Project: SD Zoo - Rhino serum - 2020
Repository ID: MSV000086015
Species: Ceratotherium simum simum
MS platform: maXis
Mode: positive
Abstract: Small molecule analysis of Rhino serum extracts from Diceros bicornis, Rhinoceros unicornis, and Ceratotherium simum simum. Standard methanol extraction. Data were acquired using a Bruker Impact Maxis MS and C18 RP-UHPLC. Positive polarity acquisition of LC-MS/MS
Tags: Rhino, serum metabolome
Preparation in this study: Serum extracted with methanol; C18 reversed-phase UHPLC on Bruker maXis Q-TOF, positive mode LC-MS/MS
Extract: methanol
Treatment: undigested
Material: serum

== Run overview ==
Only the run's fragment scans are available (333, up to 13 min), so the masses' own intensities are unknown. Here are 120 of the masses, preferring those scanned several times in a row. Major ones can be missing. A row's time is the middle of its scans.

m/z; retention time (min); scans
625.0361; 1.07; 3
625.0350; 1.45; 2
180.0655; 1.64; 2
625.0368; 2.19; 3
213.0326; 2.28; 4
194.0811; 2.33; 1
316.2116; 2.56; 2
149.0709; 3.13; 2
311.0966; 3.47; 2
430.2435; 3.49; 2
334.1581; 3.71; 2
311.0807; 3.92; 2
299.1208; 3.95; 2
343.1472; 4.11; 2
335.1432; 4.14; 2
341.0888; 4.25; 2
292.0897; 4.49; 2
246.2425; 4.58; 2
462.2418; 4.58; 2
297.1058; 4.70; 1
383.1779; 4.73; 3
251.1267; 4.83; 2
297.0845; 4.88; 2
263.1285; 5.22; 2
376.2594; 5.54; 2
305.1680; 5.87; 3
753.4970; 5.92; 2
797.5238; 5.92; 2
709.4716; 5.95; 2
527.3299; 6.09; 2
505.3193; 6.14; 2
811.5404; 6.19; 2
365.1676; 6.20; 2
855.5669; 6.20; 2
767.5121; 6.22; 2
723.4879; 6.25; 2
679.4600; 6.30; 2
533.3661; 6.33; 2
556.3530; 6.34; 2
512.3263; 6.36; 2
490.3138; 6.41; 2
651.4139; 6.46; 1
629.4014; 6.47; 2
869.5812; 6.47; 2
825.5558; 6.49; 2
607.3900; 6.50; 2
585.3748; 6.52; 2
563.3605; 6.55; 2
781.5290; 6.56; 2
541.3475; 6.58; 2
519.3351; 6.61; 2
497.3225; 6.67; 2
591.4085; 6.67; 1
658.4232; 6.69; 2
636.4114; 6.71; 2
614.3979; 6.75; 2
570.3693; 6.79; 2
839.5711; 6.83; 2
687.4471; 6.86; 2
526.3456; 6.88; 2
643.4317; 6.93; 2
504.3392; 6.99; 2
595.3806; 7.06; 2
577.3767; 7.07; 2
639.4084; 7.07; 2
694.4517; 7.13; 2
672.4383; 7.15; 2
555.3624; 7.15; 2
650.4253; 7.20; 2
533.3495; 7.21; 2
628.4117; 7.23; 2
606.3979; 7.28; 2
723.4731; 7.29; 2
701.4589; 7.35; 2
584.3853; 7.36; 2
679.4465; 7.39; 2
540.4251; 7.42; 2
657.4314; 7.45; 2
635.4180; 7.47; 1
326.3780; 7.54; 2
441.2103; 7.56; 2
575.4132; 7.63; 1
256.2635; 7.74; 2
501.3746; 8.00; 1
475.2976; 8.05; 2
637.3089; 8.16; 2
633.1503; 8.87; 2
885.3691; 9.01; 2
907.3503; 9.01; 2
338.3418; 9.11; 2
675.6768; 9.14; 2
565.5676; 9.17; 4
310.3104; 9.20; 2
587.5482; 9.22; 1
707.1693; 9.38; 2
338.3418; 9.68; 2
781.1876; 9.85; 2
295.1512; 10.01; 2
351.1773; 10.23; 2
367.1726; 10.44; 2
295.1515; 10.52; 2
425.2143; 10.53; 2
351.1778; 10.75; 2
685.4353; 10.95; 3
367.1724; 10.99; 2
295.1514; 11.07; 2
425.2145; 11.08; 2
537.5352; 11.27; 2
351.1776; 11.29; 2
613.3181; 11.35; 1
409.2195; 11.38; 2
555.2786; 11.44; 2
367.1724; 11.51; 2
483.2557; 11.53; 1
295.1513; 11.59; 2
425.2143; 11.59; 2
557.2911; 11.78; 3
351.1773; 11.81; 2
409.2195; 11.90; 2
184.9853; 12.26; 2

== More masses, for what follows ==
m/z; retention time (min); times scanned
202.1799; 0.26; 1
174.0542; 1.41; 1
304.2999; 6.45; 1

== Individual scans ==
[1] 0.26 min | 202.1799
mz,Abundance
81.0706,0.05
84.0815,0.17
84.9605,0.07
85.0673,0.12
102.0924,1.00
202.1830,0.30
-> [M+H]+ of C11H23NO2, probably 4-Hydroxy-1-(2-hydroxyethyl)-2,2,6,6-tetramethylpiperidine, CC1(C)CC(O)CC(C)(C)N1CCO. Estimated probability 0.77. Class: Piperidines.
Fragment ions:
  81.0706 C6H9+
  84.0815 C5H10N+ tetrahydropyridinium (piperidine type)
  102.0924 C5H12NO+
Structure candidates for C11H23NO2 [M+H]+, most likely first:
  4-Hydroxy-1-(2-hydroxyethyl)-2,2,6,6-tetramethylpiperidine, CC1(C)CC(O)CC(C)(C)N1CCO, p=77%
  1-hydroxy-2,2,6-trimethyl-6-propylpiperidin-4-ol, CCCC1(C)CC(O)CC(C)(C)N1O, p=3%
  not listed, p=20%

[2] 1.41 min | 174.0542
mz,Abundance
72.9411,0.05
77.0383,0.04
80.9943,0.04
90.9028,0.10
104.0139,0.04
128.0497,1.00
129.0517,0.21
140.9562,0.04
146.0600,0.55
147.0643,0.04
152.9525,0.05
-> [M+H]+ of C10H7NO2; best candidate, uncertain: 2-quinolinecarboxylic acid, O=C(O)c1ccc2ccccc2n1. Estimated probability 0.64.
Fragment ions:
  77.0383 C6H5+ (C4H3NO2 lost)
  128.0497 C9H6N+ (CH2O2 lost)
  146.0600 C9H8NO+ (CO lost)
Structure candidates for C10H7NO2 [M+H]+, most likely first:
  2-quinolinecarboxylic acid, O=C(O)c1ccc2ccccc2n1, p=64%
  not listed, p=36%

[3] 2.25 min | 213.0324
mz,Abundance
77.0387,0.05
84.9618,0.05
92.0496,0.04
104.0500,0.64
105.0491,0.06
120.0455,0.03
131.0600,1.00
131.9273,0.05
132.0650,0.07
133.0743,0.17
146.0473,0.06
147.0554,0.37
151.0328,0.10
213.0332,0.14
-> Ion C8H9N2O3S+, likely [M+H]+ of C8H8N2O3S; structure open. Estimated probability 0.99.
Fragment ions:
  77.0387 C6H5+
  92.0496 C6H6N+
  104.0500 C7H6N+
  131.0600 C8H7N2+ (H2O3S lost)
  147.0554 C8H7N2O+ (H2O2S lost)
  151.0328 C7H7N2S+ (CH2O3 lost)
  213.0332 C8H9N2O3S+ (precursor)
Structure candidates for C8H8N2O3S [M+H]+, most likely first:
  6-methyl-1H-benzimidazole-2-sulfonic acid, Cc1ccc2nc(S(=O)(=O)O)[nH]c2c1, p=21%
  4-methyl-1H-benzimidazole-2-sulfonic acid, Cc1cccc2[nH]c(S(=O)(=O)O)nc12, p=7%
  not listed, p=72%

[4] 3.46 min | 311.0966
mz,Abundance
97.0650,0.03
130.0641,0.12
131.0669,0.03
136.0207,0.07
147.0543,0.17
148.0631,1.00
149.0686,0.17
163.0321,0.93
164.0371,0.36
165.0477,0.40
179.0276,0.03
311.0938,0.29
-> Ion C16H15N4OS+, likely [M+H]+ of C16H14N4OS; structure open. Estimated probability 0.70.
Fragment ions:
  130.0641 C9H8N+
  136.0207 C7H6NS+
  147.0543 C8H7N2O+
  148.0631 C8H8N2O+•
  163.0321 C8H7N2S+
  165.0477 C8H9N2S+
  311.0938 C16H15N4OS+ (precursor)

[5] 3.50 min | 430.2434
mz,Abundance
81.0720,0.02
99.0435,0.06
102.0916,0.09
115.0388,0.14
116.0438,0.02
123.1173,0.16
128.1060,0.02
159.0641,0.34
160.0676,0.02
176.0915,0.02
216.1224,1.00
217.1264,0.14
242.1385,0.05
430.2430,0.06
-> [M+H]+ of C21H35NO8, probably COC(=O)CCC(=O)OCCN1C(C)(C)CC(OC(=O)CCC(=O)OC)CC1(C)C. Estimated probability 0.78. Class: Carboxylic acids and derivatives.
Fragment ions:
  99.0435 C5H7O2+
  102.0916 C5H12NO+
  115.0388 C5H7O3+
  123.1173 C9H15+
  159.0641 C7H11O4+
  216.1224 C10H18NO4+
  242.1385 C12H20NO4+
  430.2430 C21H36NO8+ (precursor)
Structure candidates for C21H35NO8 [M+H]+, most likely first:
  COC(=O)CCC(=O)OCCN1C(C)(C)CC(OC(=O)CCC(=O)OC)CC1(C)C, p=78%
  not listed, p=22%

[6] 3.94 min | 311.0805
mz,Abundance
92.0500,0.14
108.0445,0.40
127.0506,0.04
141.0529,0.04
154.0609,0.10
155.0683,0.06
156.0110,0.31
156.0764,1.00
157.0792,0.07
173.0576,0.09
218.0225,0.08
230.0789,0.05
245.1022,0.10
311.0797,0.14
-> [M+H]+ of C12H14N4O4S, probably Sulfadimethoxine, COc1cc(NS(=O)(=O)c2ccc(N)cc2)nc(OC)n1. Estimated probability 0.79. Class: Benzene and substituted derivatives.
Fragment ions:
  92.0500 C6H6N+
  108.0445 C6H6NO+
  154.0609 C6H8N3O2+
  156.0110 C6H6NO2S+
  156.0764 C6H10N3O2+
  218.0225 C6H8N3O4S+ (C6H7N lost)
  245.1022 C12H13N4O2+ (H2O2S lost)
  311.0797 C12H15N4O4S+ (precursor)
Structure candidates for C12H14N4O4S [M+H]+, most likely first:
  Sulfadimethoxine, COc1cc(NS(=O)(=O)c2ccc(N)cc2)nc(OC)n1, p=79%
  sulphamoprine, COc1cc(OC)nc(NS(=O)(=O)c2ccc(N)cc2)n1, p=9%
  Sulfadoxine, COc1ncnc(NS(=O)(=O)c2ccc(N)cc2)c1OC, p=5%
  not listed, p=7%

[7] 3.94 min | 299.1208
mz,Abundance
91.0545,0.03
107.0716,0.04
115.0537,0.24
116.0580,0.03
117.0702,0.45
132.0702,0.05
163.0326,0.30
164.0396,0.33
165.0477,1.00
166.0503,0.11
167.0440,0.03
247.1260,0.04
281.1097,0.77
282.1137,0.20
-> [M+H]+ of C17H18N2OS; best candidate, uncertain: Cc1ccc2nc(SCC(C)(O)c3ccccc3)[nH]c2c1. Estimated probability 0.64. Class: Benzimidazoles.
Fragment ions:
  115.0537 C9H7+
  117.0702 C9H9+
  163.0326 C8H7N2S+
  164.0396 C8H8N2S+•
  165.0477 C8H9N2S+
  281.1097 C17H17N2S+ (H2O lost)
Structure candidates for C17H18N2OS [M+H]+, most likely first:
  Cc1ccc2nc(SCC(C)(O)c3ccccc3)[nH]c2c1, p=64%
  not listed, p=36%

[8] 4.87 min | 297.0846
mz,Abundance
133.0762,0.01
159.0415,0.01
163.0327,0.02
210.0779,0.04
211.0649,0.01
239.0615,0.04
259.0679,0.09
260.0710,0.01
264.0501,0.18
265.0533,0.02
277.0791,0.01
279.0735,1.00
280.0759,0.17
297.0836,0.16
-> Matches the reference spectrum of Flunixin. Formula C14H11F3N2O2, ion [M+H]+, structure Cc1c(Nc2ncccc2C(=O)O)cccc1C(F)(F)F. Stereochemistry is not determined. Compound class: Benzene and substituted derivatives.
Fragment ions:
  159.0415 C8H6F3+
  239.0615 C11H9F2N2O2+ (C3H3F lost)
  264.0501 C13H7F3N2O+•
  277.0791 C14H11F2N2O2+ (HF lost)
  279.0735 C14H10F3N2O+ (H2O lost)
  297.0836 C14H12F3N2O2+ (precursor)

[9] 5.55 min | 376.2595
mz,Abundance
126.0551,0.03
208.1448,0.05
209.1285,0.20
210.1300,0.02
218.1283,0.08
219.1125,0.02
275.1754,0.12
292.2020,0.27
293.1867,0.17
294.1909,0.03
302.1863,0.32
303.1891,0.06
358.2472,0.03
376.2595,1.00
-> [M+H]+ of C21H33N3O3, probably CC(C)(C)C(=O)Nc1cc(NC(=O)C(C)(C)C)cc(NC(=O)C(C)(C)C)c1. Estimated probability 0.71. Class: Benzene and substituted derivatives.
Fragment ions:
  126.0551 C6H8NO2+
  208.1448 C11H18N3O+
  209.1285 C11H17N2O2+
  218.1283 C12H16N3O+
  219.1125 C12H15N2O2+
  275.1754 C16H23N2O2+
  292.2020 C16H26N3O2+ (C5H8O lost)
  293.1867 C16H25N2O3+ (C5H9N lost)
  302.1863 C17H24N3O2+ (C4H10O lost)
  358.2472 C21H32N3O2+ (H2O lost)
  376.2595 C21H34N3O3+ (precursor)
Structure candidates for C21H33N3O3 [M+H]+, most likely first:
  CC(C)(C)C(=O)Nc1cc(NC(=O)C(C)(C)C)cc(NC(=O)C(C)(C)C)c1, p=71%
  not listed, p=29%

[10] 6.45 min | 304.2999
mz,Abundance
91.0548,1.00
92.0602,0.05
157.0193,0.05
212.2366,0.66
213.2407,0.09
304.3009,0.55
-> Benzododecinium, CCCCCCCCCCCC[N+](C)(C)Cc1ccccc1 or a close isomer (C21H38N, [M]+). Estimated probability 0.95. Class: Benzene and substituted derivatives.
Fragment ions:
  91.0548 C7H7+
  212.2366 C14H30N+ (C7H8 lost)
  304.3009 C21H38N+ (precursor)

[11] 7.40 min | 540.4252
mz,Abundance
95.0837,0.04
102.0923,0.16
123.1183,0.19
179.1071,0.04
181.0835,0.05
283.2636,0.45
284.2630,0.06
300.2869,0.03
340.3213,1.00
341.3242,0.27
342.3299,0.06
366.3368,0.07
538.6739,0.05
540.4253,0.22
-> Ion C31H58NO6+, likely [M+H]+ of C31H57NO6; structure open. Estimated probability 0.81. Class: Fatty Acyls.
Fragment ions:
  102.0923 C5H12NO+
  179.1071 C11H15O2+
  283.2636 C18H35O2+
  340.3213 C21H42NO2+
  366.3368 C23H44NO2+
  540.4253 C31H58NO6+ (precursor)
Structure candidates for C31H57NO6 [M+H]+, most likely first:
  CCCCCCCCCCCCCCCC(=O)OCCN1C(C)(C)CC(OC(=O)CCC(=O)O)CC1(C)C (in silico), p=23%
  not listed, p=77%

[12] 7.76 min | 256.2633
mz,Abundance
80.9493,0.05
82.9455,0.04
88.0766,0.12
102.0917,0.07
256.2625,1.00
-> Ion C16H34NO+, likely [M+H]+ of C16H33NO; structure open. Estimated probability 0.90.
Fragment ions:
  88.0766 C4H10NO+
  102.0917 C5H12NO+
  256.2625 C16H34NO+ (precursor)
Structure candidates for C16H33NO [M+H]+, most likely first:
  4-Dodecylmorpholine, CCCCCCCCCCCCN1CCOCC1, p=35%
  Palmitamide, CCCCCCCCCCCCCCCC(N)=O, p=17%
  not listed, p=48%

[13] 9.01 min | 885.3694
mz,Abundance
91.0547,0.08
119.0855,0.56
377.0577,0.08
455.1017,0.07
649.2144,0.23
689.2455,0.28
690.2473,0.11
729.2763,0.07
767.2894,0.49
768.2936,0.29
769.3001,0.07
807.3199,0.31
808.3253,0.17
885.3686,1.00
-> [M+H]+ of C53H58O8P2; best candidate, uncertain: CC(C)(c1ccccc1)c1ccc(OP2(=O)OCC3(CO2)COP(=O)(Oc2ccc(C(C)(C)c4ccccc4)cc2C(C)(C)c2ccccc2)OC3)c(C(C)(C)c2ccccc2)c1. Estimated probability 0.55.
Fragment ions:
  91.0547 C7H7+
  119.0855 C9H11+
  729.2763 C41H47O8P2+
  807.3199 C47H53O8P2+ (C6H6 lost)
  808.3253 C47H54O8P2+•
  885.3686 C53H59O8P2+ (precursor)
Structure candidates for C53H58O8P2 [M+H]+, most likely first:
  CC(C)(c1ccccc1)c1ccc(OP2(=O)OCC3(CO2)COP(=O)(Oc2ccc(C(C)(C)c4ccccc4)cc2C(C)(C)c2ccccc2)OC3)c(C(C)(C)c2ccccc2)c1, p=55%
  not listed, p=45%

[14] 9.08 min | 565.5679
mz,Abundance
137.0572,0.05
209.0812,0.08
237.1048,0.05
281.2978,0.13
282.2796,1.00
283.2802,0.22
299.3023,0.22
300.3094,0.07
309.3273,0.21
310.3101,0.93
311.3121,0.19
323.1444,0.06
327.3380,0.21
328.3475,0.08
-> [M+H]+ of C36H72N2O2; probably N-[2-(hexadecanoylamino)ethyl]octadecanamide, CCCCCCCCCCCCCCCCCC(=O)NCCNC(=O)CCCCCCCCCCCCCCC or a near isomer. Estimated probability 0.73. Class: Fatty Acyls. This scan alone may not settle the call.
Fragment ions:
  282.2796 C18H36NO+
  309.3273 C20H41N2+
  310.3101 C20H40NO+
  327.3380 C20H43N2O+

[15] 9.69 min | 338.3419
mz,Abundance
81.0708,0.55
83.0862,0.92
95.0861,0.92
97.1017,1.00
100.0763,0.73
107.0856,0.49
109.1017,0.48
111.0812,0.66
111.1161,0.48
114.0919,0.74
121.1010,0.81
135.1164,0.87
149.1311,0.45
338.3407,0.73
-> Ion C22H44NO+, likely [M+H]+ of C22H43NO; structure open. Estimated probability 0.96.
Fragment ions:
  81.0708 C6H9+
  83.0862 C6H11+
  95.0861 C7H11+
  97.1017 C7H13+
  100.0763 C5H10NO+
  107.0856 C8H11+
  109.1017 C8H13+
  111.0812 C7H11O+
  111.1161 C8H15+
  114.0919 C6H12NO+
  121.1010 C9H13+
  135.1164 C10H15+
  338.3407 C22H44NO+ (precursor)

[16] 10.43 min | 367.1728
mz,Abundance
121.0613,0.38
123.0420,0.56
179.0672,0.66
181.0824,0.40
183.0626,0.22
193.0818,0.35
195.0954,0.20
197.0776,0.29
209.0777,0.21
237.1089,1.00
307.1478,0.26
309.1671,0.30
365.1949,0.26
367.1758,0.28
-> Ion C17H28NaO7+, likely [M+Na]+ of C17H28O7; structure open. This scan alone may not settle the call. Estimated probability 0.77.
Fragment ions:
  121.0613 C6H10NaO+
  123.0420 C5H8NaO2+
  179.0672 C8H12NaO3+
  181.0824 C8H14NaO3+
  183.0626 C7H12NaO4+
  197.0776 C8H14NaO4+
  209.0777 C9H14NaO4+
  237.1089 C11H18NaO4+
  309.1671 C15H26NaO5+ (C2H2O2 lost)
  367.1758 C17H28NaO7+ (precursor)

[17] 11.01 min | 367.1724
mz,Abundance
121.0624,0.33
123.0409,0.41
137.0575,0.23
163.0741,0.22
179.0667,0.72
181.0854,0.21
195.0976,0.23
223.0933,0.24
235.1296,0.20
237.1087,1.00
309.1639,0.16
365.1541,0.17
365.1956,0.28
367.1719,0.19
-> Ion C17H28NaO7+, likely [M+Na]+ of C17H28O7; structure open. This scan alone may not settle the call. Estimated probability 0.78.
Fragment ions:
  121.0624 C6H10NaO+
  123.0409 C5H8NaO2+
  137.0575 C6H10NaO2+
  179.0667 C8H12NaO3+
  181.0854 C10H13O3+
  223.0933 C10H16NaO4+
  235.1296 C12H20NaO3+
  237.1087 C11H18NaO4+
  367.1719 C17H28NaO7+ (precursor)

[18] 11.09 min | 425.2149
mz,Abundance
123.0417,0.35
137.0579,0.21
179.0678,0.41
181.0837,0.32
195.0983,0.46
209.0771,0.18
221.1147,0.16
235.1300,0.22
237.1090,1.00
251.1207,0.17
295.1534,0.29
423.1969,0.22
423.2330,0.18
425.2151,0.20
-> Ion C20H34NaO8+, likely [M+Na]+ of C20H34O8; structure open. Estimated probability 0.90.
Fragment ions:
  123.0417 C5H8NaO2+
  137.0579 C6H10NaO2+
  179.0678 C8H12NaO3+
  181.0837 C8H14NaO3+
  195.0983 C9H16NaO3+
  209.0771 C9H14NaO4+
  221.1147 C11H18NaO3+
  235.1300 C12H20NaO3+
  237.1090 C11H18NaO4+
  425.2151 C20H34NaO8+ (precursor)

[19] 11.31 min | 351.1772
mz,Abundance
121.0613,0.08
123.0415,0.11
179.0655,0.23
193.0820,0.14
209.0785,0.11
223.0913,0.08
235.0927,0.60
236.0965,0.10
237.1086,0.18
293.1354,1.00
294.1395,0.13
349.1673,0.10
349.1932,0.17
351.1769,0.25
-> Ion C17H28NaO6+, likely [M+Na]+ of C17H28O6; structure open. Estimated probability 0.83.
Fragment ions:
  121.0613 C6H10NaO+
  123.0415 C5H8NaO2+
  209.0785 C9H14NaO4+
  235.0927 C11H16NaO4+
  237.1086 C11H18NaO4+
  293.1354 C14H22NaO5+ (C3H6O lost)
  351.1769 C17H28NaO6+ (precursor)

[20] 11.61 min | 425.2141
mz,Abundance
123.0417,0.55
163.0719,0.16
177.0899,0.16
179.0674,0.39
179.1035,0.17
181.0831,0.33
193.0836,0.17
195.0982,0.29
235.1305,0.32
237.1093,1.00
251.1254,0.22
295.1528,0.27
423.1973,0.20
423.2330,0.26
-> Ion C20H34NaO8+, likely [M+Na]+ of C20H34O8; structure open. Estimated probability 0.89.
Fragment ions:
  123.0417 C5H8NaO2+
  163.0719 C8H12NaO2+
  177.0899 C11H13O2+
  179.0674 C8H12NaO3+
  179.1035 C9H16NaO2+
  181.0831 C8H14NaO3+
  193.0836 C9H14NaO3+
  195.0982 C9H16NaO3+
  235.1305 C12H20NaO3+
  237.1093 C11H18NaO4+
  251.1254 C12H20NaO4+

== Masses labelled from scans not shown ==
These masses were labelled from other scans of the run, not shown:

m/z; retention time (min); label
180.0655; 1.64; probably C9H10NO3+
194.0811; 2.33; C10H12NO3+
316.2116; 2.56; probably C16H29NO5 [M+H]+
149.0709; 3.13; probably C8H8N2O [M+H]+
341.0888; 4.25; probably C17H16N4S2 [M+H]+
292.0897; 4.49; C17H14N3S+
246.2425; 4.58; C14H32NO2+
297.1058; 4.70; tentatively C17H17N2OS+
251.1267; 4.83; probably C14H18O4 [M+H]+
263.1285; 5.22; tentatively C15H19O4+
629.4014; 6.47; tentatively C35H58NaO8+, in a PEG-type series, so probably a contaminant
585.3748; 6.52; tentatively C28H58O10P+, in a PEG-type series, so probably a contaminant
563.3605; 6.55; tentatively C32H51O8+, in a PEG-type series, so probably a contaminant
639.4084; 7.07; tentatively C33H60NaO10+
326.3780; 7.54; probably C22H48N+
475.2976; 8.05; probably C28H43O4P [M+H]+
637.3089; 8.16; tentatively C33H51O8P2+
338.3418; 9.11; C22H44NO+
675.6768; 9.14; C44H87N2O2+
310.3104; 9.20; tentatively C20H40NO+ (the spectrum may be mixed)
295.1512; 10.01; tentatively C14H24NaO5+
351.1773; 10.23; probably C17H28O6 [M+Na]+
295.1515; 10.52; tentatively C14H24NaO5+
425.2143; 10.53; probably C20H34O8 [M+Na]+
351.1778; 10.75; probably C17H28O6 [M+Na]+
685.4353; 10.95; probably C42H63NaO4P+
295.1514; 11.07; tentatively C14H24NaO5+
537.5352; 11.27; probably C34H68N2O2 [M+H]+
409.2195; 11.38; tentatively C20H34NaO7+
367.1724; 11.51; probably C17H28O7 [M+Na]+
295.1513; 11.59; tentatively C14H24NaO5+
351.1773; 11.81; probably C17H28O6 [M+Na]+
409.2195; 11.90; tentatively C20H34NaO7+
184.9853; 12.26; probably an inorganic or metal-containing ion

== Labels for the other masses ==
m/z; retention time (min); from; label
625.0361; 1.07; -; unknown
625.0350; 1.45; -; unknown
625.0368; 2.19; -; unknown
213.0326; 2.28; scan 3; probably C8H8N2O3S [M+H]+
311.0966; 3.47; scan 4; probably C16H14N4OS [M+H]+
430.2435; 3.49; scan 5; likely COC(=O)CCC(=O)OCCN1C(C)(C)CC(OC(=O)CCC(=O)OC)CC1(C)C, C21H35NO8 [M+H]+, usually a lab contaminant
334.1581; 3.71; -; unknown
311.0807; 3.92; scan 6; likely Sulfadimethoxine, C12H14N4O4S [M+H]+, often an added standard
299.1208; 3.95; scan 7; tentatively Cc1ccc2nc(SCC(C)(O)c3ccccc3)[nH]c2c1, C17H18N2OS [M+H]+
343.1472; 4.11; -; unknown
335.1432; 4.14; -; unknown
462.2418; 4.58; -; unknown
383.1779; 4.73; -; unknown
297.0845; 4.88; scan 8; putatively Flunixin, C14H11F3N2O2 [M+H]+
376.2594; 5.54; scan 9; likely CC(C)(C)C(=O)Nc1cc(NC(=O)C(C)(C)C)cc(NC(=O)C(C)(C)C)c1, C21H33N3O3 [M+H]+, usually a lab contaminant
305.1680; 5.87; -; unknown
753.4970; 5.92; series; probably a PEG-type polymer or detergent, one of a series with steps of C2H4O
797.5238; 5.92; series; probably a PEG-type polymer or detergent, one of a series with steps of C2H4O
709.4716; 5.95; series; probably a PEG-type polymer or detergent, one of a series with steps of C2H4O
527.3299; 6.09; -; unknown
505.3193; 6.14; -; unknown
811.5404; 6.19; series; probably a PEG-type polymer or detergent, one of a series with steps of C2H4O
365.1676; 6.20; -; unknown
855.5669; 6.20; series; probably a PEG-type polymer or detergent, one of a series with steps of C2H4O
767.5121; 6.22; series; probably a PEG-type polymer or detergent, one of a series with steps of C2H4O
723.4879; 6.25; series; probably a PEG-type polymer or detergent, one of a series with steps of C2H4O
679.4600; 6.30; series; probably a PEG-type polymer or detergent, one of a series with steps of C2H4O
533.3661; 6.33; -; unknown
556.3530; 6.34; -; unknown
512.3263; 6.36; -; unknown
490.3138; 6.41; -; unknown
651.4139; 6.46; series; probably a PEG-type polymer or detergent, one of a series with steps of C2H4O
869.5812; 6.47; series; probably a PEG-type polymer or detergent, one of a series with steps of C2H4O
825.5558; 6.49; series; probably a PEG-type polymer or detergent, one of a series with steps of C2H4O
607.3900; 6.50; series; probably a PEG-type polymer or detergent, one of a series with steps of C2H4O
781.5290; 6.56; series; probably a PEG-type polymer or detergent, one of a series with steps of C2H4O
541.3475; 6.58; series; probably a PEG-type polymer or detergent, one of a series with steps of C2H4O
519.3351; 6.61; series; probably a PEG-type polymer or detergent, one of a series with steps of C2H4O
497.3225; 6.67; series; probably a PEG-type polymer or detergent, one of a series with steps of C2H4O
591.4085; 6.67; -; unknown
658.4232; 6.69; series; probably a PEG-type polymer or detergent, one of a series with steps of C2H4O
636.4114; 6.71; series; probably a PEG-type polymer or detergent, one of a series with steps of C2H4O
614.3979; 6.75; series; probably a PEG-type polymer or detergent, one of a series with steps of C2H4O
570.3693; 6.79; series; probably a PEG-type polymer or detergent, one of a series with steps of C2H4O
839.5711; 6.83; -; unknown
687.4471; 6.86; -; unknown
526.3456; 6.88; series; probably a PEG-type polymer or detergent, one of a series with steps of C2H4O
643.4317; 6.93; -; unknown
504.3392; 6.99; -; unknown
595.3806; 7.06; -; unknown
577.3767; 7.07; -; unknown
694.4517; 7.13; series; probably a PEG-type polymer or detergent, one of a series with steps of C2H4O
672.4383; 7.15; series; probably a PEG-type polymer or detergent, one of a series with steps of C2H4O
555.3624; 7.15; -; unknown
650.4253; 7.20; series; probably a PEG-type polymer or detergent, one of a series with steps of C2H4O
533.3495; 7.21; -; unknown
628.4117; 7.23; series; probably a PEG-type polymer or detergent, one of a series with steps of C2H4O
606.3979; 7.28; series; probably a PEG-type polymer or detergent, one of a series with steps of C2H4O
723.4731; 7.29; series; probably a PEG-type polymer or detergent, one of a series with steps of C2H4O
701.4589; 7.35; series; probably a PEG-type polymer or detergent, one of a series with steps of C2H4O
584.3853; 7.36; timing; probably [M+2Na-H]+ of the molecule that gives 540.4251 (C31H57NO6)
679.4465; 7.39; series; probably a PEG-type polymer or detergent, one of a series with steps of C2H4O
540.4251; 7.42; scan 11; probably C31H57NO6 [M+H]+
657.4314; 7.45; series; probably a PEG-type polymer or detergent, one of a series with steps of C2H4O
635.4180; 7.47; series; probably a PEG-type polymer or detergent, one of a series with steps of C2H4O
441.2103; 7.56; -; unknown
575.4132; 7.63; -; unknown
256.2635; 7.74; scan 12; probably C16H33NO [M+H]+
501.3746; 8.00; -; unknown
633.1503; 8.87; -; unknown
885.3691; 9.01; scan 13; tentatively CC(C)(c1ccccc1)c1ccc(OP2(=O)OCC3(CO2)COP(=O)(Oc2ccc(C(C)(C)c4ccccc4)cc2C(C)(C)c2ccccc2)OC3)c(C(C)(C)c2ccccc2)c1, C53H58O8P2 [M+H]+, usually a lab contaminant
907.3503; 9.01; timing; probably [M+Na]+ of the molecule that gives 885.3691 (C53H58O8P2), usually a lab contaminant
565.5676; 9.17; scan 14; likely N-[2-(hexadecanoylamino)ethyl]octadecanamide or an isomer, C36H72N2O2 [M+H]+, usually a lab contaminant
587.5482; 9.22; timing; probably [M+Na]+ of the molecule that gives 565.5676 (likely N-[2-(hexadecanoylamino)ethyl]octadecanamide or an isomer), usually a lab contaminant
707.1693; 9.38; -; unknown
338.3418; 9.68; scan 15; probably C22H43NO [M+H]+
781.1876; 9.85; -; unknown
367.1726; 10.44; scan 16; probably C17H28O7 [M+Na]+
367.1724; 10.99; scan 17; probably C17H28O7 [M+Na]+
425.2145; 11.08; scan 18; probably C20H34O8 [M+Na]+
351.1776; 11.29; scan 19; probably C17H28O6 [M+Na]+
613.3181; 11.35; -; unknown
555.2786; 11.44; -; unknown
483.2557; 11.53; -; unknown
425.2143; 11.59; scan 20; probably C20H34O8 [M+Na]+
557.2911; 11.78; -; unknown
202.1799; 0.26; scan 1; likely 4-Hydroxy-1-(2-hydroxyethyl)-2,2,6,6-tetramethylpiperidine, C11H23NO2 [M+H]+, usually a lab contaminant
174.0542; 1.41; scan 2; tentatively 2-quinolinecarboxylic acid, C10H7NO2 [M+H]+
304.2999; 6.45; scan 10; Benzododecinium or an isomer, C21H38N [M]+, usually a lab contaminant

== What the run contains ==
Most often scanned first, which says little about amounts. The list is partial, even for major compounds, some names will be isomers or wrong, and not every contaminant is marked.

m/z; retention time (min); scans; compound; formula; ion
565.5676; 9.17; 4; likely N-[2-(hexadecanoylamino)ethyl]octadecanamide or an isomer, usually a lab contaminant; C36H72N2O2; [M+H]+
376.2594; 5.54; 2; likely CC(C)(C)C(=O)Nc1cc(NC(=O)C(C)(C)C)cc(NC(=O)C(C)(C)C)c1, usually a lab contaminant; C21H33N3O3; [M+H]+
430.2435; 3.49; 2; likely COC(=O)CCC(=O)OCCN1C(C)(C)CC(OC(=O)CCC(=O)OC)CC1(C)C, usually a lab contaminant; C21H35NO8; [M+H]+
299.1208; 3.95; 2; tentatively Cc1ccc2nc(SCC(C)(O)c3ccccc3)[nH]c2c1; C17H18N2OS; [M+H]+
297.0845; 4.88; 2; putatively Flunixin; C14H11F3N2O2; [M+H]+
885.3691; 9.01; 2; tentatively CC(C)(c1ccccc1)c1ccc(OP2(=O)OCC3(CO2)COP(=O)(Oc2ccc(C(C)(C)c4ccccc4)cc2C(C)(C)c2ccccc2)OC3)c(C(C)(C)c2ccccc2)c1, usually a lab contaminant; C53H58O8P2; [M+H]+
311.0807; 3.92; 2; likely Sulfadimethoxine, often an added standard; C12H14N4O4S; [M+H]+
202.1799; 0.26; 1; likely 4-Hydroxy-1-(2-hydroxyethyl)-2,2,6,6-tetramethylpiperidine, usually a lab contaminant; C11H23NO2; [M+H]+
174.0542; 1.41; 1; tentatively 2-quinolinecarboxylic acid; C10H7NO2; [M+H]+
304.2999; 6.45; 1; Benzododecinium or an isomer, usually a lab contaminant; C21H38N; [M]+